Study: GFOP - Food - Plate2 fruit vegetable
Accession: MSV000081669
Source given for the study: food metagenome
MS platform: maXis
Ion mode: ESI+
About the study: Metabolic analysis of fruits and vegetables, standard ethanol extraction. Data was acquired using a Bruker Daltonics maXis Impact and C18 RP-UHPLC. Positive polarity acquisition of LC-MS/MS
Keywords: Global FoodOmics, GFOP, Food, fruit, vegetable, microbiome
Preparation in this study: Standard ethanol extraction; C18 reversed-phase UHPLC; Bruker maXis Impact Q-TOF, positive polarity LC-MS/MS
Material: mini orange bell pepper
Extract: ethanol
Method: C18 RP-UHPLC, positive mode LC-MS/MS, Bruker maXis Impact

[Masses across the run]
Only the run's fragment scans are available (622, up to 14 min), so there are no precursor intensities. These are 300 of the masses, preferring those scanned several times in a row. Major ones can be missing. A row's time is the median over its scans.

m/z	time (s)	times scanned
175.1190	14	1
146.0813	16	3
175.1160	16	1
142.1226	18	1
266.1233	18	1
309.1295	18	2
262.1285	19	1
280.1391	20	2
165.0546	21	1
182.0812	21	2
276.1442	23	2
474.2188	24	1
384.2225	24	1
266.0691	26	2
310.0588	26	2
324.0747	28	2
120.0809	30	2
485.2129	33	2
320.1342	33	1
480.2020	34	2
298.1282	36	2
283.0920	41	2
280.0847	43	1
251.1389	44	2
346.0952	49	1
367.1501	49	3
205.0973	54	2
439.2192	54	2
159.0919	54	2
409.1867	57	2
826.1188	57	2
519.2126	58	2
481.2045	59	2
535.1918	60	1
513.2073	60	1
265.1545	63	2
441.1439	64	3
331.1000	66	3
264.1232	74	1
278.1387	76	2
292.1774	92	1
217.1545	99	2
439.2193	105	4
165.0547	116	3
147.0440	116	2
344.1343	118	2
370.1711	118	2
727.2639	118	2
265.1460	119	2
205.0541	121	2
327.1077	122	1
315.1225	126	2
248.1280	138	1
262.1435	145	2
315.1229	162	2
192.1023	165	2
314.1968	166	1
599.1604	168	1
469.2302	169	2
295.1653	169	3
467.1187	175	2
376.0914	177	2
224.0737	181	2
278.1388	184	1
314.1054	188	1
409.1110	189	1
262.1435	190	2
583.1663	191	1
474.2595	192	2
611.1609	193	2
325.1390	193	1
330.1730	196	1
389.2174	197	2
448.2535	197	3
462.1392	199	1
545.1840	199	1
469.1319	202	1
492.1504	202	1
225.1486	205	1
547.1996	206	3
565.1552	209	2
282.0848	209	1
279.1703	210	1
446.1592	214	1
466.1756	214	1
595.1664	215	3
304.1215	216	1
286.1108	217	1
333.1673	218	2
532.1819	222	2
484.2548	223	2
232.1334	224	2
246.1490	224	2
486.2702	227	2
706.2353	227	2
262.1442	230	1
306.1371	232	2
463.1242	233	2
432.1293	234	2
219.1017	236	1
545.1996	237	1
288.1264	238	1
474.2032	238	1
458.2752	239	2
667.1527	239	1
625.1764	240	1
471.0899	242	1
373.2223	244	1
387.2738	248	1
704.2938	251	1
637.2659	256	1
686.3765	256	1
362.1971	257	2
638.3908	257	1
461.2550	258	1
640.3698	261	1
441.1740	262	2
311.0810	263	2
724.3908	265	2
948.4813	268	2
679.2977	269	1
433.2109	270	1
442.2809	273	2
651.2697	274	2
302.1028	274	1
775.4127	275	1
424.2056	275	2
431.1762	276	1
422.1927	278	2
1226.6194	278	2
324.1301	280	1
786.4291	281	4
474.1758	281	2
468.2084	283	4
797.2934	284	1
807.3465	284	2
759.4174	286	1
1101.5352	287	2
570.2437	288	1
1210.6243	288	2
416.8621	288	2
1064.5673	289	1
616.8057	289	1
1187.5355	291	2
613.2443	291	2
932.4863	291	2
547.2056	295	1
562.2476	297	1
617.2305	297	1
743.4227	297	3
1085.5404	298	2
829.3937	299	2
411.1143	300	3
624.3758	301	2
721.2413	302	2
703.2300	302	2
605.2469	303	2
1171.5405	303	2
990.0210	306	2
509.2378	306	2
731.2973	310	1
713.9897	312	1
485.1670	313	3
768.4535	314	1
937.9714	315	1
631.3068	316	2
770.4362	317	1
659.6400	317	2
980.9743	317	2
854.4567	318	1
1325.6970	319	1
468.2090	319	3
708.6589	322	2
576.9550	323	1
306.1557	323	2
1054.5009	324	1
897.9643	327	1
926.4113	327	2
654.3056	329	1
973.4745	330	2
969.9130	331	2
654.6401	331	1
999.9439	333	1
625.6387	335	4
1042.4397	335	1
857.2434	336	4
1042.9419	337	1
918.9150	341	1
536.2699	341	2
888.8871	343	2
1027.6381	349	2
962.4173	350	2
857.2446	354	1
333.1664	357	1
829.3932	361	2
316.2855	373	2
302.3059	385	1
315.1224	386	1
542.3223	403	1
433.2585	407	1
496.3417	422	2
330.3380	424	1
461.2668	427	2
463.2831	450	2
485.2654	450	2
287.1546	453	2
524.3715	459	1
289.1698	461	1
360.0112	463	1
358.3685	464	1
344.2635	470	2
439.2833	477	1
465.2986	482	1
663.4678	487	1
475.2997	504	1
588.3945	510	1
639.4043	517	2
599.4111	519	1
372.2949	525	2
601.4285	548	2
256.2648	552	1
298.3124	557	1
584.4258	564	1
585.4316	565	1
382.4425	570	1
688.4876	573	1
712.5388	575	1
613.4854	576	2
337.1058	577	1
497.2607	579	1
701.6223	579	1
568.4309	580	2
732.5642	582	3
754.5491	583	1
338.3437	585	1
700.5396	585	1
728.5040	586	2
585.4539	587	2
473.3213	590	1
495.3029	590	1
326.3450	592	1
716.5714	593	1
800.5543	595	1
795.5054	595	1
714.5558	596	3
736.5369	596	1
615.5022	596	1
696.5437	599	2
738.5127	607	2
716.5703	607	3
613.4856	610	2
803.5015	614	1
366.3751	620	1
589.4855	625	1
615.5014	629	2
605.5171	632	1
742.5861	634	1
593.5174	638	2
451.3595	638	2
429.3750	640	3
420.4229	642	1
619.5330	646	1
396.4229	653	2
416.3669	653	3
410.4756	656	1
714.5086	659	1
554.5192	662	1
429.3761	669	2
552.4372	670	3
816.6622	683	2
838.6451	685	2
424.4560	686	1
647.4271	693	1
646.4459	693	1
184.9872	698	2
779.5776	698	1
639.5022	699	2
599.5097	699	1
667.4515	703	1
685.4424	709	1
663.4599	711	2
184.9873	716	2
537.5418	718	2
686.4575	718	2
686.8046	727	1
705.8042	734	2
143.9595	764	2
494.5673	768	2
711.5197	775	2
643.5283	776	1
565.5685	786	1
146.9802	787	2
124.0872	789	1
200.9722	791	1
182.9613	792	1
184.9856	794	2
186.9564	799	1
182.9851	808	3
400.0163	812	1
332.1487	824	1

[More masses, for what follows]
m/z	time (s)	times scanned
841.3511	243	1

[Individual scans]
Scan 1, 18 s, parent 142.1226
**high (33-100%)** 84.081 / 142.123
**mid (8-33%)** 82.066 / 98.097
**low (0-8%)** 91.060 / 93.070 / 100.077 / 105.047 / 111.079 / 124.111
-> Tentatively Tropine, CN1C2CCC1CC(O)C2 (C8H15NO, [M+H]+). Confidence 0.67.
Structure candidates for C8H15NO [M+H]+, most likely first: Tropine, CN1C2CCC1CC(O)C2, p=67%; not listed, p=33%
Assigned peaks: 82.066 C5H8N+; 84.081 C5H10N+; 93.070 C7H9+; 98.097 C6H12N+; 100.077 C5H10NO+; 142.123 C8H16NO+ precursor

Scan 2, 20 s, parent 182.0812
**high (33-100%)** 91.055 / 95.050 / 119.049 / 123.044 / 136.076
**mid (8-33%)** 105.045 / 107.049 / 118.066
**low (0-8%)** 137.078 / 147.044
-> [M+H]+, C9H11NO3, NC(Cc1ccc(O)cc1)C(=O)O, Tyrosine [level 2]. Compound class: Carboxylic acids and derivatives.
Assigned peaks: 91.055 C7H7+ benzyl/tropylium; 95.050 C6H7O+ (*c1ccc(O)cc1); 107.049 C7H7O+ hydroxybenzyl; 118.066 C8H8N+; 119.049 C8H7O+; 123.044 C7H7O2+; 136.076 C8H10NO+ tyrosine immonium; 147.044 C9H7O2+

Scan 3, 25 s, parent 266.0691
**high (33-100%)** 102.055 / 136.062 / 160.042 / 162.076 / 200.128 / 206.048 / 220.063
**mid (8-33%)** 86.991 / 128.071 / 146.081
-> Tentatively O=C(O)CCCC(NC(CS)C(=O)O)C(=O)O (C9H15NO6S, [M+H]+). Confidence 0.51. Likely class: Carboxylic acids and derivatives.
Structure candidates for C9H15NO6S [M+H]+, most likely first: O=C(O)CCCC(NC(CS)C(=O)O)C(=O)O, p=51%; 2-[bis(2-carboxyethyl)amino]-3-sulfanylpropanoic acid, O=C(O)CCN(CCC(=O)O)C(CS)C(=O)O, p=16%; CC(=O)OC(C)C(NC(CS)C(=O)O)C(=O)O (in silico), p=3%; not listed, p=30%
Assigned peaks: 86.991 C3H3OS+; 102.055 C4H8NO2+; 128.071 C6H10NO2+; 136.062 C4H10NO4+; 146.081 C6H12NO3+; 160.042 C6H10NO2S+; 162.076 C6H12NO4+; 206.048 C7H12NO4S+; 220.063 C8H14NO4S+

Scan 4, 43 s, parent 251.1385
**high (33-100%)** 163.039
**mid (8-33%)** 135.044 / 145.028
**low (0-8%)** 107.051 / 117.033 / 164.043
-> Likely Caffeoyl putrescin, NCCCCNC(=O)C=Cc1ccc(O)c(O)c1 (C13H18N2O3, [M+H]+). Confidence 0.88. Likely class: Cinnamic acids and derivatives.
Structure candidates for C13H18N2O3 [M+H]+, most likely first: Caffeoyl putrescin, NCCCCNC(=O)C=Cc1ccc(O)c(O)c1, p=88%; not listed, p=12%
Assigned peaks: 117.033 C8H5O+; 135.044 C8H7O2+ (*C=Cc1ccc(O)c(O)c1); 163.039 C9H7O3+ caffeoyl acylium

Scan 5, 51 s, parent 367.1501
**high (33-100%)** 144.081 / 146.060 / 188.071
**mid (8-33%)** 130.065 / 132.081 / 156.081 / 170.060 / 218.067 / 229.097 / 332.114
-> C17H22N2O7, [M+H]+: 1-beta-D-Glucopyranosyl-L-tryptophan or an isomer (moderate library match). NC(Cc1cn(C2OC(CO)C(O)C(O)C2O)c2ccccc12)C(=O)O. Class: Nucleosides, nucleotides, and analogues > Nucleoside and nucleotide analogues.
Assigned peaks: 130.065 C9H8N+; 132.081 C9H10N+; 144.081 C10H10N+; 146.060 C9H8NO+; 156.081 C11H10N+; 170.060 C11H8NO+; 188.071 C11H10NO2+; 218.067 C8H12NO6+; 229.097 C13H13N2O2+; 332.114 C17H18NO6+

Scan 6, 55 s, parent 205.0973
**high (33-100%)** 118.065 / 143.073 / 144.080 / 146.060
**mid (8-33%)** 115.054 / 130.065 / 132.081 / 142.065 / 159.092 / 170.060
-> C11H12N2O2, seen as [M+H]+. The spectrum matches Tryptophan, NC(Cc1c[nH]c2ccccc12)C(=O)O (MSI level 2). (Indoles and derivatives).
Assigned peaks: 115.054 C9H7+; 118.065 C8H8N+ (*c1c[nH]c2ccccc12); 130.065 C9H8N+ indolylmethyl (quinolinium); 132.081 C9H10N+ (*Cc1c[nH]c2ccccc12); 142.065 C10H8N+; 143.073 C10H9N+•; 144.080 C10H10N+; 146.060 C9H8NO+; 159.092 C10H11N2+ tryptophan immonium; 170.060 C11H8NO+

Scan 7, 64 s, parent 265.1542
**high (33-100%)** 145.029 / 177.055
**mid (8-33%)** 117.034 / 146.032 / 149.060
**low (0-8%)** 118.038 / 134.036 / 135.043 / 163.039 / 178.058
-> Feruloylputrescine, C14H20N2O3, [M+H]+, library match (level 2). SMILES COc1cc(C=CC(=O)NCCCCN)ccc1O. (Phenylpropanoids and polyketides > Cinnamic acids and derivatives).
Assigned peaks: 117.034 C8H5O+; 145.029 C9H5O2+; 149.060 C9H9O2+ (*C=Cc1ccc(O)c(OC)c1); 163.039 C9H7O3+ caffeoyl acylium; 177.055 C10H9O3+ feruloyl acylium

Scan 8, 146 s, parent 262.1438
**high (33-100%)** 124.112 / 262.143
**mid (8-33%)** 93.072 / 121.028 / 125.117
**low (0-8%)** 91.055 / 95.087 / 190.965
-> [M+H]+ of C15H19NO3; a weak lead is Cochlearine, CN1C2CCC1CC(OC(=O)c1cccc(O)c1)C2 or something close to it. Confidence 0.54.
Structure candidates for C15H19NO3 [M+H]+, most likely first: Cochlearine, CN1C2CCC1CC(OC(=O)c1cccc(O)c1)C2, p=39%; O-(4-Hydroxybenzoyl)tropine, CN1C2CCC1CC(OC(=O)c1ccc(O)cc1)C2, p=30%; not listed, p=31%
Assigned peaks: 91.055 C7H7+; 121.028 C7H5O2+; 124.112 C8H14N+; 262.143 C15H20NO3+ precursor

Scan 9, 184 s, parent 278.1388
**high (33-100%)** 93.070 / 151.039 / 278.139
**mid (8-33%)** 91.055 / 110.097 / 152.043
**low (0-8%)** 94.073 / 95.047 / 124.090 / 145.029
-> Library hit: Convolidine; C15H19NO4; [M+H]+; COc1cc(C(=O)OC2CC3CCC(C2)N3)ccc1O. Compound class: Benzene and substituted derivatives.
Assigned peaks: 91.055 C7H7+; 93.070 C7H9+; 110.097 C7H12N+ (*C1CC2CCC(C1)N2); 151.039 C8H7O3+ (*C(=O)c1ccc(O)c(OC)c1); 278.139 C15H20NO4+ precursor

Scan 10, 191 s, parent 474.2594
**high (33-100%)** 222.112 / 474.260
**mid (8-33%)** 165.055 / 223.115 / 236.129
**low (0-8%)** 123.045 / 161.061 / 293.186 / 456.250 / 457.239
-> Likely Di-dihydrocaffeoyl spermidine, O=C(CCc1ccc(O)c(O)c1)NCCCCNCCCNC(=O)CCc1ccc(O)c(O)c1 (C25H35N3O6, [M+H]+). Confidence 0.79. Likely class: Phenols.
Structure candidates for C25H35N3O6 [M+H]+, most likely first: Di-dihydrocaffeoyl spermidine, O=C(CCc1ccc(O)c(O)c1)NCCCCNCCCNC(=O)CCc1ccc(O)c(O)c1, p=79%; NCCCCN(CCCNC(=O)CCc1ccc(O)c(O)c1)C(=O)CCc1ccc(O)c(O)c1, p=6%; NCCCNCCCCN(C(=O)CCc1ccc(O)c(O)c1)C(=O)CCc1ccc(O)c(O)c1, p=3%; NCCCN(CCCCNC(=O)CCc1ccc(O)c(O)c1)C(=O)CCc1ccc(O)c(O)c1, p=3%; not listed, p=9%
Assigned peaks: 123.045 C7H7O2+ (*Cc1ccc(O)c(O)c1); 165.055 C9H9O3+ (*C(=O)CCc1ccc(O)c(O)c1); 222.112 C12H16NO3+ (*CCCNC(=O)CCc1ccc(O)c(O)c1); 236.129 C13H18NO3+ (*CCCCNC(=O)CCc1ccc(O)c(O)c1); 293.186 C16H25N2O3+; 474.260 C25H36N3O6+ precursor

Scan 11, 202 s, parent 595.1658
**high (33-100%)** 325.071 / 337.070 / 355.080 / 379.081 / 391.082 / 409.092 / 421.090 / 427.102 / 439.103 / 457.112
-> [M+H]+, C27H30O15, O=c1cc(-c2ccc(O)cc2)oc2c(C3OC(CO)C(O)C(O)C3O)c(O)c(C3OC(CO)C(O)C(O)C3O)c(O)c12, Vicenin 2 [level 2] Alternative with the same formula: 5,7-dihydroxy-3-(4-hydroxyphenyl)-6,8-bis[3,4,5-trihydroxy-6-(hydroxymethyl)oxan-2-yl]chromen-4-one (O=c1c(-c2ccc(O)cc2)coc2c(C3OC(CO)C(O)C(O)C3O)c(O)c(C3OC(CO)C(O)C(O)C3O)c(O)c12). Belongs to Phenylpropanoids and polyketides > Flavonoids.
Assigned peaks: 325.071 C18H13O6+; 337.070 C19H13O6+; 427.102 C22H19O9+

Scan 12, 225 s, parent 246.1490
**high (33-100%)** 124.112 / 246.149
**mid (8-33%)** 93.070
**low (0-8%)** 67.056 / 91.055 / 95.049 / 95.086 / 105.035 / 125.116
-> Tentatively 3beta-Benzoyloxytropane, CN1C2CCC1CC(OC(=O)c1ccccc1)C2 (C15H19NO2, [M+H]+). Confidence 0.65. Likely class: Benzene and substituted derivatives.
Structure candidates for C15H19NO2 [M+H]+, most likely first: 3beta-Benzoyloxytropane, CN1C2CCC1CC(OC(=O)c1ccccc1)C2, p=65%; not listed, p=35%
Assigned peaks: 91.055 C7H7+; 93.070 C7H9+; 124.112 C8H14N+; 246.149 C15H20NO2+ precursor

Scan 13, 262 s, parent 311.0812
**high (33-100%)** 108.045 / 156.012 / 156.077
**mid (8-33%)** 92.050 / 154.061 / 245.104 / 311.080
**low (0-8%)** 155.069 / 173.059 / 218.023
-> Likely Sulfadimethoxine, COc1cc(NS(=O)(=O)c2ccc(N)cc2)nc(OC)n1 (C12H14N4O4S, [M+H]+). Confidence 0.79. Likely class: Benzene and substituted derivatives.
Structure candidates for C12H14N4O4S [M+H]+, most likely first: Sulfadimethoxine, COc1cc(NS(=O)(=O)c2ccc(N)cc2)nc(OC)n1, p=79%; sulphamoprine, COc1cc(OC)nc(NS(=O)(=O)c2ccc(N)cc2)n1, p=9%; Sulfadoxine, COc1ncnc(NS(=O)(=O)c2ccc(N)cc2)c1OC, p=5%; not listed, p=7%
Assigned peaks: 92.050 C6H6N+ (*c1ccc(N)cc1); 108.045 C6H6NO+; 154.061 C6H8N3O2+ (*Nc1cc(OC)nc(OC)n1); 156.012 C6H6NO2S+ (*S(=O)(=O)c1ccc(N)cc1); 156.077 C6H10N3O2+ (*Nc1cc(OC)nc(OC)n1); 218.023 C6H8N3O4S+ (*S(=O)(=O)Nc1cc(OC)nc(OC)n1); 245.104 C12H13N4O2+; 311.080 C12H15N4O4S+ precursor

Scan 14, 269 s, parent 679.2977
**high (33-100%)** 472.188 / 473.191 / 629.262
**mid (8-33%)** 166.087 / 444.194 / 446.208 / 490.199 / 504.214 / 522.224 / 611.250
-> Tentatively Hv-NCC-1, COC(=O)C1C(=O)c2c([nH]c(Cc3[nH]c(C=O)c(C)c3CCO)c2C)C1c1[nH]c(CC2NC(=O)C(C(O)CO)=C2C)c(C)c1CCC(=O)O (C35H42N4O10, [M+H]+). Confidence 0.64. Likely class: Tetrapyrroles and derivatives.
Structure candidates for C35H42N4O10 [M+H]+, most likely first: Hv-NCC-1, COC(=O)C1C(=O)c2c([nH]c(Cc3[nH]c(C=O)c(C)c3CCO)c2C)C1c1[nH]c(CC2NC(=O)C(C(O)CO)=C2C)c(C)c1CCC(=O)O, p=64%; not listed, p=36%
Assigned peaks: 166.087 C9H12NO2+; 446.208 C26H28N3O4+; 472.188 C27H26N3O5+; 490.199 C27H28N3O6+; 504.214 C28H30N3O6+; 522.224 C28H32N3O7+; 611.250 C34H35N4O7+; 629.262 C34H37N4O8+

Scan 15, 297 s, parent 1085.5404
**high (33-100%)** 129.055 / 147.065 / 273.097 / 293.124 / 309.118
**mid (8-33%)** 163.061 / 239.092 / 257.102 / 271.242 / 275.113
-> Level 2: Capsianoside ii | C50H84O25 | [M+H]+ | C=CC(C)(CCC=C(C)CCC=C(C)CCC=C(C)COC1OC(C)C(O)C(OC2OC(COC3OC(C)C(O)C(O)C3O)C(O)C(O)C2O)C1O)OC1OC(CO)C(O)C(O)C1OC1OC(CO)C(O)C(O)C1O Regioisomers cannot be ruled out by MS2. Belongs to Prenol lipids.
Assigned peaks: 129.055 C6H9O3+; 147.065 C6H11O4+; 163.061 C6H11O5+; 239.092 C12H15O5+; 257.102 C12H17O6+; 271.242 C20H31+; 273.097 C12H17O7+; 275.113 C12H19O7+; 293.124 C12H21O8+; 309.118 C12H21O9+

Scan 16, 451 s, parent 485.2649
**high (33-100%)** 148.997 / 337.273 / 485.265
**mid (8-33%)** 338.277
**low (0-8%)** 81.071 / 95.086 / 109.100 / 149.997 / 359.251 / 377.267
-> [M+Na]+ of C23H43O7P; a weak lead is CCCCCC=CCC=CCCCCCCCC(=O)OCC(O)COP(=O)(O)OCC or something close to it. Confidence 0.52. Likely class: Glycerophospholipids.
Structure candidates for C23H43O7P [M+Na]+, most likely first: CCCCCC=CCC=CCCCCCCCC(=O)OCC(O)COP(=O)(O)OCC, p=35%; CCCCCC=CCC=CCCCCCCCC(=O)OCC(O)COP(=O)(OC)OC (in silico), p=7%; not listed, p=58%
Assigned peaks: 81.071 C6H9+; 95.086 C7H11+; 148.997 C2H7NaO4P+; 337.273 C21H37O3+; 377.267 C21H38NaO4+; 485.265 C23H43NaO7P+ precursor

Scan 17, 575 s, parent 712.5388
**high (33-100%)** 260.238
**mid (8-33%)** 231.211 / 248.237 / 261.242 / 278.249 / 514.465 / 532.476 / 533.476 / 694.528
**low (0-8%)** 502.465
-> Tentatively the lipid HexCer 34:3;O3 (C40H73NO9, [M+H]+). Confidence 0.60.
Assigned peaks: 231.211 C17H27+; 248.237 C17H30N+; 260.238 C18H30N+; 278.249 C18H32NO+; 514.465 C34H60NO2+; 694.528 C40H72NO8+

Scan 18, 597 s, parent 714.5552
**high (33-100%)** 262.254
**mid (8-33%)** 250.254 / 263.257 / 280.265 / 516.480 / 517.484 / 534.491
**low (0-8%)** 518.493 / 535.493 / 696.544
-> Tentatively the lipid HexCer 34:2;O3 (C40H75NO9, [M+H]+). Confidence 0.53.
Assigned peaks: 250.254 C17H32N+; 262.254 C18H32N+; 280.265 C18H34NO+; 516.480 C34H62NO2+; 518.493 C34H64NO2+; 534.491 C34H64NO3+; 696.544 C40H74NO8+

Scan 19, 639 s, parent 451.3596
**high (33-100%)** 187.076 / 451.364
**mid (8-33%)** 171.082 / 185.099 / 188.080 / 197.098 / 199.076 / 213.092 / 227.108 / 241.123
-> [M+H]+ of C31H46O2; a weak lead is Phylloquinone, CC(=CCC1=C(C)C(=O)c2ccccc2C1=O)CCCC(C)CCCC(C)CCCC(C)C or something close to it. Confidence 0.68. Likely class: Prenol lipids.
Assigned peaks: 171.082 C12H11O+; 187.076 C12H11O2+; 199.076 C13H11O2+; 241.123 C16H17O2+

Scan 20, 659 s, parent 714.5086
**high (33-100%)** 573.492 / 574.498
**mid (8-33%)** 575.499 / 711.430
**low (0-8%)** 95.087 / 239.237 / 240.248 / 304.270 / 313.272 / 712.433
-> Lipid: PE 34:3 (C39H72NO8P, [M+H]+).
Assigned peaks: 239.237 C16H31O+

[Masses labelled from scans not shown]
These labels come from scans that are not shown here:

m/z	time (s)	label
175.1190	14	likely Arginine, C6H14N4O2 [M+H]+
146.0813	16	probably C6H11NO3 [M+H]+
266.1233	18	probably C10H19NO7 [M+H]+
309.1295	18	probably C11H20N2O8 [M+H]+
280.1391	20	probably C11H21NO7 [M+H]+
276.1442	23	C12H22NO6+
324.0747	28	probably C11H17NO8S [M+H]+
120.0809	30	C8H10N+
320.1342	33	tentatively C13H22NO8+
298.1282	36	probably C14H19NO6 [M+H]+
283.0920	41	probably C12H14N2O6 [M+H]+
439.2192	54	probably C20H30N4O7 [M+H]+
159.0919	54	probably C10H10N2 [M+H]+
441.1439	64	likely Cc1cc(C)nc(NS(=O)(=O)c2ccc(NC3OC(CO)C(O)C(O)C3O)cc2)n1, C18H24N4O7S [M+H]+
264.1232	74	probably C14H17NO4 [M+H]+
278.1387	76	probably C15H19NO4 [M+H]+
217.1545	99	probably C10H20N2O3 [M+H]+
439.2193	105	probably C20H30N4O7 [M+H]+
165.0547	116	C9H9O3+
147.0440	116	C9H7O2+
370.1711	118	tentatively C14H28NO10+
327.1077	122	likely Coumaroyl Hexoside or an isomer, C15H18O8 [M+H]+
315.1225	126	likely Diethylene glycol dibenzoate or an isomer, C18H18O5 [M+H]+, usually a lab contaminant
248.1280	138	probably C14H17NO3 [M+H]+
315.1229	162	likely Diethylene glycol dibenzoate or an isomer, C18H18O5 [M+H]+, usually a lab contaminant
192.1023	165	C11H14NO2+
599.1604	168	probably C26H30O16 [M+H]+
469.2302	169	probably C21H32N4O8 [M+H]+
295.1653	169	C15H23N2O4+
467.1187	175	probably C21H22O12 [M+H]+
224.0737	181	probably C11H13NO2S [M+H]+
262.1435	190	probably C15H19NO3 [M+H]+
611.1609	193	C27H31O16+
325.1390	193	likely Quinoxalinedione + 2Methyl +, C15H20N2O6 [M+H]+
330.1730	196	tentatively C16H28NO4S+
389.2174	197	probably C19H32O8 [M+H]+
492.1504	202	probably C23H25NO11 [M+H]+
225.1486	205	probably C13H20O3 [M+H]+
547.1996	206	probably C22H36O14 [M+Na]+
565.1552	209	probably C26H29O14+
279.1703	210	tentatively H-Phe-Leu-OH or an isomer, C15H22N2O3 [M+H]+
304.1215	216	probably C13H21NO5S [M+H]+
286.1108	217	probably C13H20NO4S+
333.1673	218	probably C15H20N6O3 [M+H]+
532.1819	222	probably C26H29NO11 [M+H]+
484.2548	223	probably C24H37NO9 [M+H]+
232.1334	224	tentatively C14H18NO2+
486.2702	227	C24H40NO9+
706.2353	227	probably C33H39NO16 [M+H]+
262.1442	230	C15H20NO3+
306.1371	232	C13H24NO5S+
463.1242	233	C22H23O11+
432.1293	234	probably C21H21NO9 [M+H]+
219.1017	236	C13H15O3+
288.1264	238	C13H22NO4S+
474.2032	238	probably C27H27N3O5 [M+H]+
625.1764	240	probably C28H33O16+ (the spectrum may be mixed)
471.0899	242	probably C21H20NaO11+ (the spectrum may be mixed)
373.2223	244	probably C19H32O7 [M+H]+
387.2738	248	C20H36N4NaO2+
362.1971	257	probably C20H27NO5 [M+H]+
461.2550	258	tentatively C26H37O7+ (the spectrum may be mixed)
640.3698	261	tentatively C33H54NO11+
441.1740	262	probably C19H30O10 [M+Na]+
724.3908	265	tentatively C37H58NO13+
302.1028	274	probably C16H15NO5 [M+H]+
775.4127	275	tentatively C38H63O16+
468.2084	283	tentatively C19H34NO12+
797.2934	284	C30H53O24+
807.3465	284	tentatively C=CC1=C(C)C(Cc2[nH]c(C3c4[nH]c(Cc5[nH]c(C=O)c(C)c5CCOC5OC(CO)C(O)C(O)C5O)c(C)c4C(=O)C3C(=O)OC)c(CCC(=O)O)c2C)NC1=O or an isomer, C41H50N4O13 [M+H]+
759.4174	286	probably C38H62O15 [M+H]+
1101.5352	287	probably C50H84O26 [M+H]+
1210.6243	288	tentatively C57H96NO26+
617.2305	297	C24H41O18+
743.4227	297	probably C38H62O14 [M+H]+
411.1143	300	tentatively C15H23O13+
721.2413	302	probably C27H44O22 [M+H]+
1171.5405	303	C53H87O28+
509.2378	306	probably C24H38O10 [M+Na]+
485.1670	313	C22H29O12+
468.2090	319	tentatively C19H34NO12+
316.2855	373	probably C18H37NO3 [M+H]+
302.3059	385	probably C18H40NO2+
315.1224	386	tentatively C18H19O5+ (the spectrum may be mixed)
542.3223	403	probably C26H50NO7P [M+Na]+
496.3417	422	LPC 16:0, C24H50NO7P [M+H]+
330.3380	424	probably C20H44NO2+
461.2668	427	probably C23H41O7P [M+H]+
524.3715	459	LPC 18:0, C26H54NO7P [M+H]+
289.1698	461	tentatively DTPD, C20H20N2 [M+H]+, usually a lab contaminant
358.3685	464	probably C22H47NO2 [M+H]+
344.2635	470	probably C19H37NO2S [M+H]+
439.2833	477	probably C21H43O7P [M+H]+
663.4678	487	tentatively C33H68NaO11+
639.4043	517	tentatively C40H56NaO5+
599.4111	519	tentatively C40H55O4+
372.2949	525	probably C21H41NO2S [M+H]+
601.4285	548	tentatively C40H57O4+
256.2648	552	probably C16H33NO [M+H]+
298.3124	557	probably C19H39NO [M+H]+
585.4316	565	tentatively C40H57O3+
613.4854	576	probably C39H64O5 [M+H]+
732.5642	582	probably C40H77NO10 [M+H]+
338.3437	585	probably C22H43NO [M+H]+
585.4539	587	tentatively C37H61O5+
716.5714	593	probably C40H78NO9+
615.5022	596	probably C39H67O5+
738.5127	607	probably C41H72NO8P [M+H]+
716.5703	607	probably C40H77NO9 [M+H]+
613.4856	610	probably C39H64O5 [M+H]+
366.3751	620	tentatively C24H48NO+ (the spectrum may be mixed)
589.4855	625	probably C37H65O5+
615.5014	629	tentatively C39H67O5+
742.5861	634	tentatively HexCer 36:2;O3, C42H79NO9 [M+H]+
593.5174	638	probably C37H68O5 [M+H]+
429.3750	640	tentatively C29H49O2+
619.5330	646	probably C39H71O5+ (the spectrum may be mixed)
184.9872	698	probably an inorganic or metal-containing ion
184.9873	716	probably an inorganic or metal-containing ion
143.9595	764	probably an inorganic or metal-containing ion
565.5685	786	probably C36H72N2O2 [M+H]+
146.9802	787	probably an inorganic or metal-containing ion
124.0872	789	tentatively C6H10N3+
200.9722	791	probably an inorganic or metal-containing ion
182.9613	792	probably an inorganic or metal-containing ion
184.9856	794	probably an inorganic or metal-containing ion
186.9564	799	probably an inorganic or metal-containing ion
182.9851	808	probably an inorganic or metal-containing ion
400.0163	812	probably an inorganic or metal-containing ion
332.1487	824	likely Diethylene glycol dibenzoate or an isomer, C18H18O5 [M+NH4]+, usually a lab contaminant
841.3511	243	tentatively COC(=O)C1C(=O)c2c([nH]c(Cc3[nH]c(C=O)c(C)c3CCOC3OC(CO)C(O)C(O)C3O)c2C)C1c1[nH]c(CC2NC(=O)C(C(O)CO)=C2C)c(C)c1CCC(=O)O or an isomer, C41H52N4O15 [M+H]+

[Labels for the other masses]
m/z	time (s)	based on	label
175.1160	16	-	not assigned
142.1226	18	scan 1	tentatively Tropine, C8H15NO [M+H]+
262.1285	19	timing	probably [M+H-H2O]+ of the molecule that gives 280.1391 (C11H21NO7)
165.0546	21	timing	probably [M+H-NH3]+ of the molecule that gives 182.0812 (putatively Tyrosine)
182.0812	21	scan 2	putatively Tyrosine, C9H11NO3 [M+H]+
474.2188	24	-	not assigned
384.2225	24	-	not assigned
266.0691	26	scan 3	tentatively O=C(O)CCCC(NC(CS)C(=O)O)C(=O)O, C9H15NO6S [M+H]+
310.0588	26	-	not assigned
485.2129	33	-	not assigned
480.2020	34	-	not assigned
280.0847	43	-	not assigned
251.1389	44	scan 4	likely Caffeoyl putrescin, C13H18N2O3 [M+H]+
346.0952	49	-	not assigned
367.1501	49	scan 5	tentatively 1-beta-D-Glucopyranosyl-L-tryptophan or an isomer, C17H22N2O7 [M+H]+
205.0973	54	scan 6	putatively Tryptophan, C11H12N2O2 [M+H]+
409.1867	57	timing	probably [2M+H]+ of the molecule that gives 205.0973 (putatively Tryptophan)
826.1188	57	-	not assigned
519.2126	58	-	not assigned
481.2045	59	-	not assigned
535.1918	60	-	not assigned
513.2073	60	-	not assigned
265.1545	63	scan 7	putatively Feruloylputrescine, C14H20N2O3 [M+H]+
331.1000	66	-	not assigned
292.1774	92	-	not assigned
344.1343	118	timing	probably [M+NH4]+ of the molecule that gives 327.1077 (likely Coumaroyl Hexoside or an isomer)
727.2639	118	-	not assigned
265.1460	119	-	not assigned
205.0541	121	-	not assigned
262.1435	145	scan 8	tentatively Cochlearine or an isomer, C15H19NO3 [M+H]+
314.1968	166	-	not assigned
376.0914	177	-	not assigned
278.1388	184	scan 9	putatively Convolidine, C15H19NO4 [M+H]+
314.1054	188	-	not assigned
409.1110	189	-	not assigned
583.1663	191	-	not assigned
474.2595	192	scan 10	likely Di-dihydrocaffeoyl spermidine, C25H35N3O6 [M+H]+
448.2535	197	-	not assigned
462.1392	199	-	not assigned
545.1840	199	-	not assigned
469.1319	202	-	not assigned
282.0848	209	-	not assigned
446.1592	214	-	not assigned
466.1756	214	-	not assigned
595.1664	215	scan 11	putatively Vicenin 2 or an isomer, C27H30O15 [M+H]+
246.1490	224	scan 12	tentatively 3beta-Benzoyloxytropane, C15H19NO2 [M+H]+
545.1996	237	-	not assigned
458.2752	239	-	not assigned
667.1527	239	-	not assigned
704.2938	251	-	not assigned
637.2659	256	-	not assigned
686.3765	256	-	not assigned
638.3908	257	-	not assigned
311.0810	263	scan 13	likely Sulfadimethoxine, C12H14N4O4S [M+H]+, often an added standard
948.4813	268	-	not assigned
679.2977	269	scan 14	tentatively Hv-NCC-1, C35H42N4O10 [M+H]+
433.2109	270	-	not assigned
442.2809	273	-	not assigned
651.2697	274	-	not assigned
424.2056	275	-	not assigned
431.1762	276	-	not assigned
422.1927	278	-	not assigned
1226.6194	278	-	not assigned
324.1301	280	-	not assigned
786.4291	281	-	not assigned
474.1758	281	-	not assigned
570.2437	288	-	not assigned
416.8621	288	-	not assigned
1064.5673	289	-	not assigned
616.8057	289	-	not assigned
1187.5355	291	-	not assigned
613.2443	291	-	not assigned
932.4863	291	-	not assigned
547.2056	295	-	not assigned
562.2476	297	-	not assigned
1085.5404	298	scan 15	putatively Capsianoside ii or an isomer, C50H84O25 [M+H]+
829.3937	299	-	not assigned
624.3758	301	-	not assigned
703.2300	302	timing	probably [M+H-H2O]+ of the molecule that gives 721.2413 (C27H44O22)
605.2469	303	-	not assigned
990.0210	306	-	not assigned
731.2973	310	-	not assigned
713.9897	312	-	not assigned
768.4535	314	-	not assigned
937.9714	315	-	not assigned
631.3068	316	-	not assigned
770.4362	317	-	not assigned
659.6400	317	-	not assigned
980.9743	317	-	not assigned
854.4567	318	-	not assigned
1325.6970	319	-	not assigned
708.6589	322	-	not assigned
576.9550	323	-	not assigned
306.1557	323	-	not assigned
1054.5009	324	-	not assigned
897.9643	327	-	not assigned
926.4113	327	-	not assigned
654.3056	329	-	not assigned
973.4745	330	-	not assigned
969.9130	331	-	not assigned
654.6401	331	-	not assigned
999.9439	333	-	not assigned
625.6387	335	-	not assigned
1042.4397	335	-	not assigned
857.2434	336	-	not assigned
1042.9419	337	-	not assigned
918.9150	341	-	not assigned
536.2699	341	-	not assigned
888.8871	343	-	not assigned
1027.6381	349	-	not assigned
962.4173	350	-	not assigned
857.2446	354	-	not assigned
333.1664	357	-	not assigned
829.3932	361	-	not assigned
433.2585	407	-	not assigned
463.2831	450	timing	probably [M+H]+ of the molecule that gives 485.2654 (tentatively CCCCCC=CCC=CCCCCCCCC(=O)OCC(O)COP(=O)(O)OCC or an isomer)
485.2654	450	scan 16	tentatively CCCCCC=CCC=CCCCCCCCC(=O)OCC(O)COP(=O)(O)OCC or an isomer, C23H43O7P [M+Na]+
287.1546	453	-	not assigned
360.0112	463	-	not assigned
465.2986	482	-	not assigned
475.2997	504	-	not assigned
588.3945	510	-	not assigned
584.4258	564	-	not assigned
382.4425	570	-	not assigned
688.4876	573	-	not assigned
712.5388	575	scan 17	tentatively HexCer 34:3;O3, C40H73NO9 [M+H]+
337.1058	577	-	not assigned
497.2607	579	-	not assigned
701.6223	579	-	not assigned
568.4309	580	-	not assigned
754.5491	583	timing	probably [M+Na]+ of the molecule that gives 732.5642 (C40H77NO10)
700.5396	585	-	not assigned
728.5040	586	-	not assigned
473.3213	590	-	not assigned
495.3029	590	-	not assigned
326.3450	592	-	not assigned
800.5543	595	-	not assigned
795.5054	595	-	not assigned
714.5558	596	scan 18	tentatively HexCer 34:2;O3, C40H75NO9 [M+H]+
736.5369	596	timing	probably [M+Na]+ of the molecule that gives 714.5558 (tentatively HexCer 34:2;O3)
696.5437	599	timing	probably [M+H-H2O]+ of the molecule that gives 714.5558 (tentatively HexCer 34:2;O3)
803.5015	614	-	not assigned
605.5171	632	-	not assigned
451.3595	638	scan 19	tentatively Phylloquinone or an isomer, C31H46O2 [M+H]+
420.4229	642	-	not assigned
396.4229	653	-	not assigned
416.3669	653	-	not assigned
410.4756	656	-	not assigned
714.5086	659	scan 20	PE 34:3, C39H72NO8P [M+H]+
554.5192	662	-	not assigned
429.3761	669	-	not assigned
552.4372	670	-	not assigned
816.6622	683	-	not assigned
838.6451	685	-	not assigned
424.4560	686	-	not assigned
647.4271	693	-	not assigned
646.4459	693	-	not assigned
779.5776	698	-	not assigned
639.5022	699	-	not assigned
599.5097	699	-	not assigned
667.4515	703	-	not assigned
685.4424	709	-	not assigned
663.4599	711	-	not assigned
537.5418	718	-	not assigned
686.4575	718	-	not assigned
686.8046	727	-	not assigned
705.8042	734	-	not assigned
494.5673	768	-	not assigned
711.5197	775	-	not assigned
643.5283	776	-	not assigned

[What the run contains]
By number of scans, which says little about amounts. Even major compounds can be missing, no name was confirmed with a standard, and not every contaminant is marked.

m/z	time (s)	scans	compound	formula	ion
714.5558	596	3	tentatively HexCer 34:2;O3	C40H75NO9	[M+H]+
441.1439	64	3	likely Cc1cc(C)nc(NS(=O)(=O)c2ccc(NC3OC(CO)C(O)C(O)C3O)cc2)n1	C18H24N4O7S	[M+H]+
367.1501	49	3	tentatively 1-beta-D-Glucopyranosyl-L-tryptophan or an isomer	C17H22N2O7	[M+H]+
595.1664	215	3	putatively Vicenin 2 or an isomer	C27H30O15	[M+H]+
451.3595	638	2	tentatively Phylloquinone or an isomer	C31H46O2	[M+H]+
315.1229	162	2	likely Diethylene glycol dibenzoate or an isomer, usually a lab contaminant	C18H18O5	[M+H]+
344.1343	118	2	likely Coumaroyl Hexoside or an isomer	C15H18O8	probably [M+NH4]+
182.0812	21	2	putatively Tyrosine	C9H11NO3	[M+H]+
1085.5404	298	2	putatively Capsianoside ii or an isomer	C50H84O25	[M+H]+
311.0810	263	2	likely Sulfadimethoxine, often an added standard	C12H14N4O4S	[M+H]+
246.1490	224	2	tentatively 3beta-Benzoyloxytropane	C15H19NO2	[M+H]+
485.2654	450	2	tentatively CCCCCC=CCC=CCCCCCCCC(=O)OCC(O)COP(=O)(O)OCC or an isomer	C23H43O7P	[M+Na]+
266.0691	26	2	tentatively O=C(O)CCCC(NC(CS)C(=O)O)C(=O)O	C9H15NO6S	[M+H]+
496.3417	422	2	LPC 16:0	C24H50NO7P	[M+H]+
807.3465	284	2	tentatively C=CC1=C(C)C(Cc2[nH]c(C3c4[nH]c(Cc5[nH]c(C=O)c(C)c5CCOC5OC(CO)C(O)C(O)C5O)c(C)c4C(=O)C3C(=O)OC)c(CCC(=O)O)c2C)NC1=O or an isomer	C41H50N4O13	[M+H]+
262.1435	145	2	tentatively Cochlearine or an isomer	C15H19NO3	[M+H]+
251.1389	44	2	likely Caffeoyl putrescin	C13H18N2O3	[M+H]+
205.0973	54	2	putatively Tryptophan	C11H12N2O2	[M+H]+
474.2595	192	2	likely Di-dihydrocaffeoyl spermidine	C25H35N3O6	[M+H]+
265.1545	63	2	putatively Feruloylputrescine	C14H20N2O3	[M+H]+
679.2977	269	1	tentatively Hv-NCC-1	C35H42N4O10	[M+H]+
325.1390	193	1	likely Quinoxalinedione + 2Methyl +	C15H20N2O6	[M+H]+
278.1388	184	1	putatively Convolidine	C15H19NO4	[M+H]+
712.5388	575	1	tentatively HexCer 34:3;O3	C40H73NO9	[M+H]+
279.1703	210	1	tentatively H-Phe-Leu-OH or an isomer	C15H22N2O3	[M+H]+
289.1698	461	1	tentatively DTPD, usually a lab contaminant	C20H20N2	[M+H]+
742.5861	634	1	tentatively HexCer 36:2;O3	C42H79NO9	[M+H]+
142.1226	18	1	tentatively Tropine	C8H15NO	[M+H]+
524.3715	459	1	LPC 18:0	C26H54NO7P	[M+H]+
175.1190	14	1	likely Arginine	C6H14N4O2	[M+H]+
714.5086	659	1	PE 34:3	C39H72NO8P	[M+H]+
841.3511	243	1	tentatively COC(=O)C1C(=O)c2c([nH]c(Cc3[nH]c(C=O)c(C)c3CCOC3OC(CO)C(O)C(O)C3O)c2C)C1c1[nH]c(CC2NC(=O)C(C(O)CO)=C2C)c(C)c1CCC(=O)O or an isomer	C41H52N4O15	[M+H]+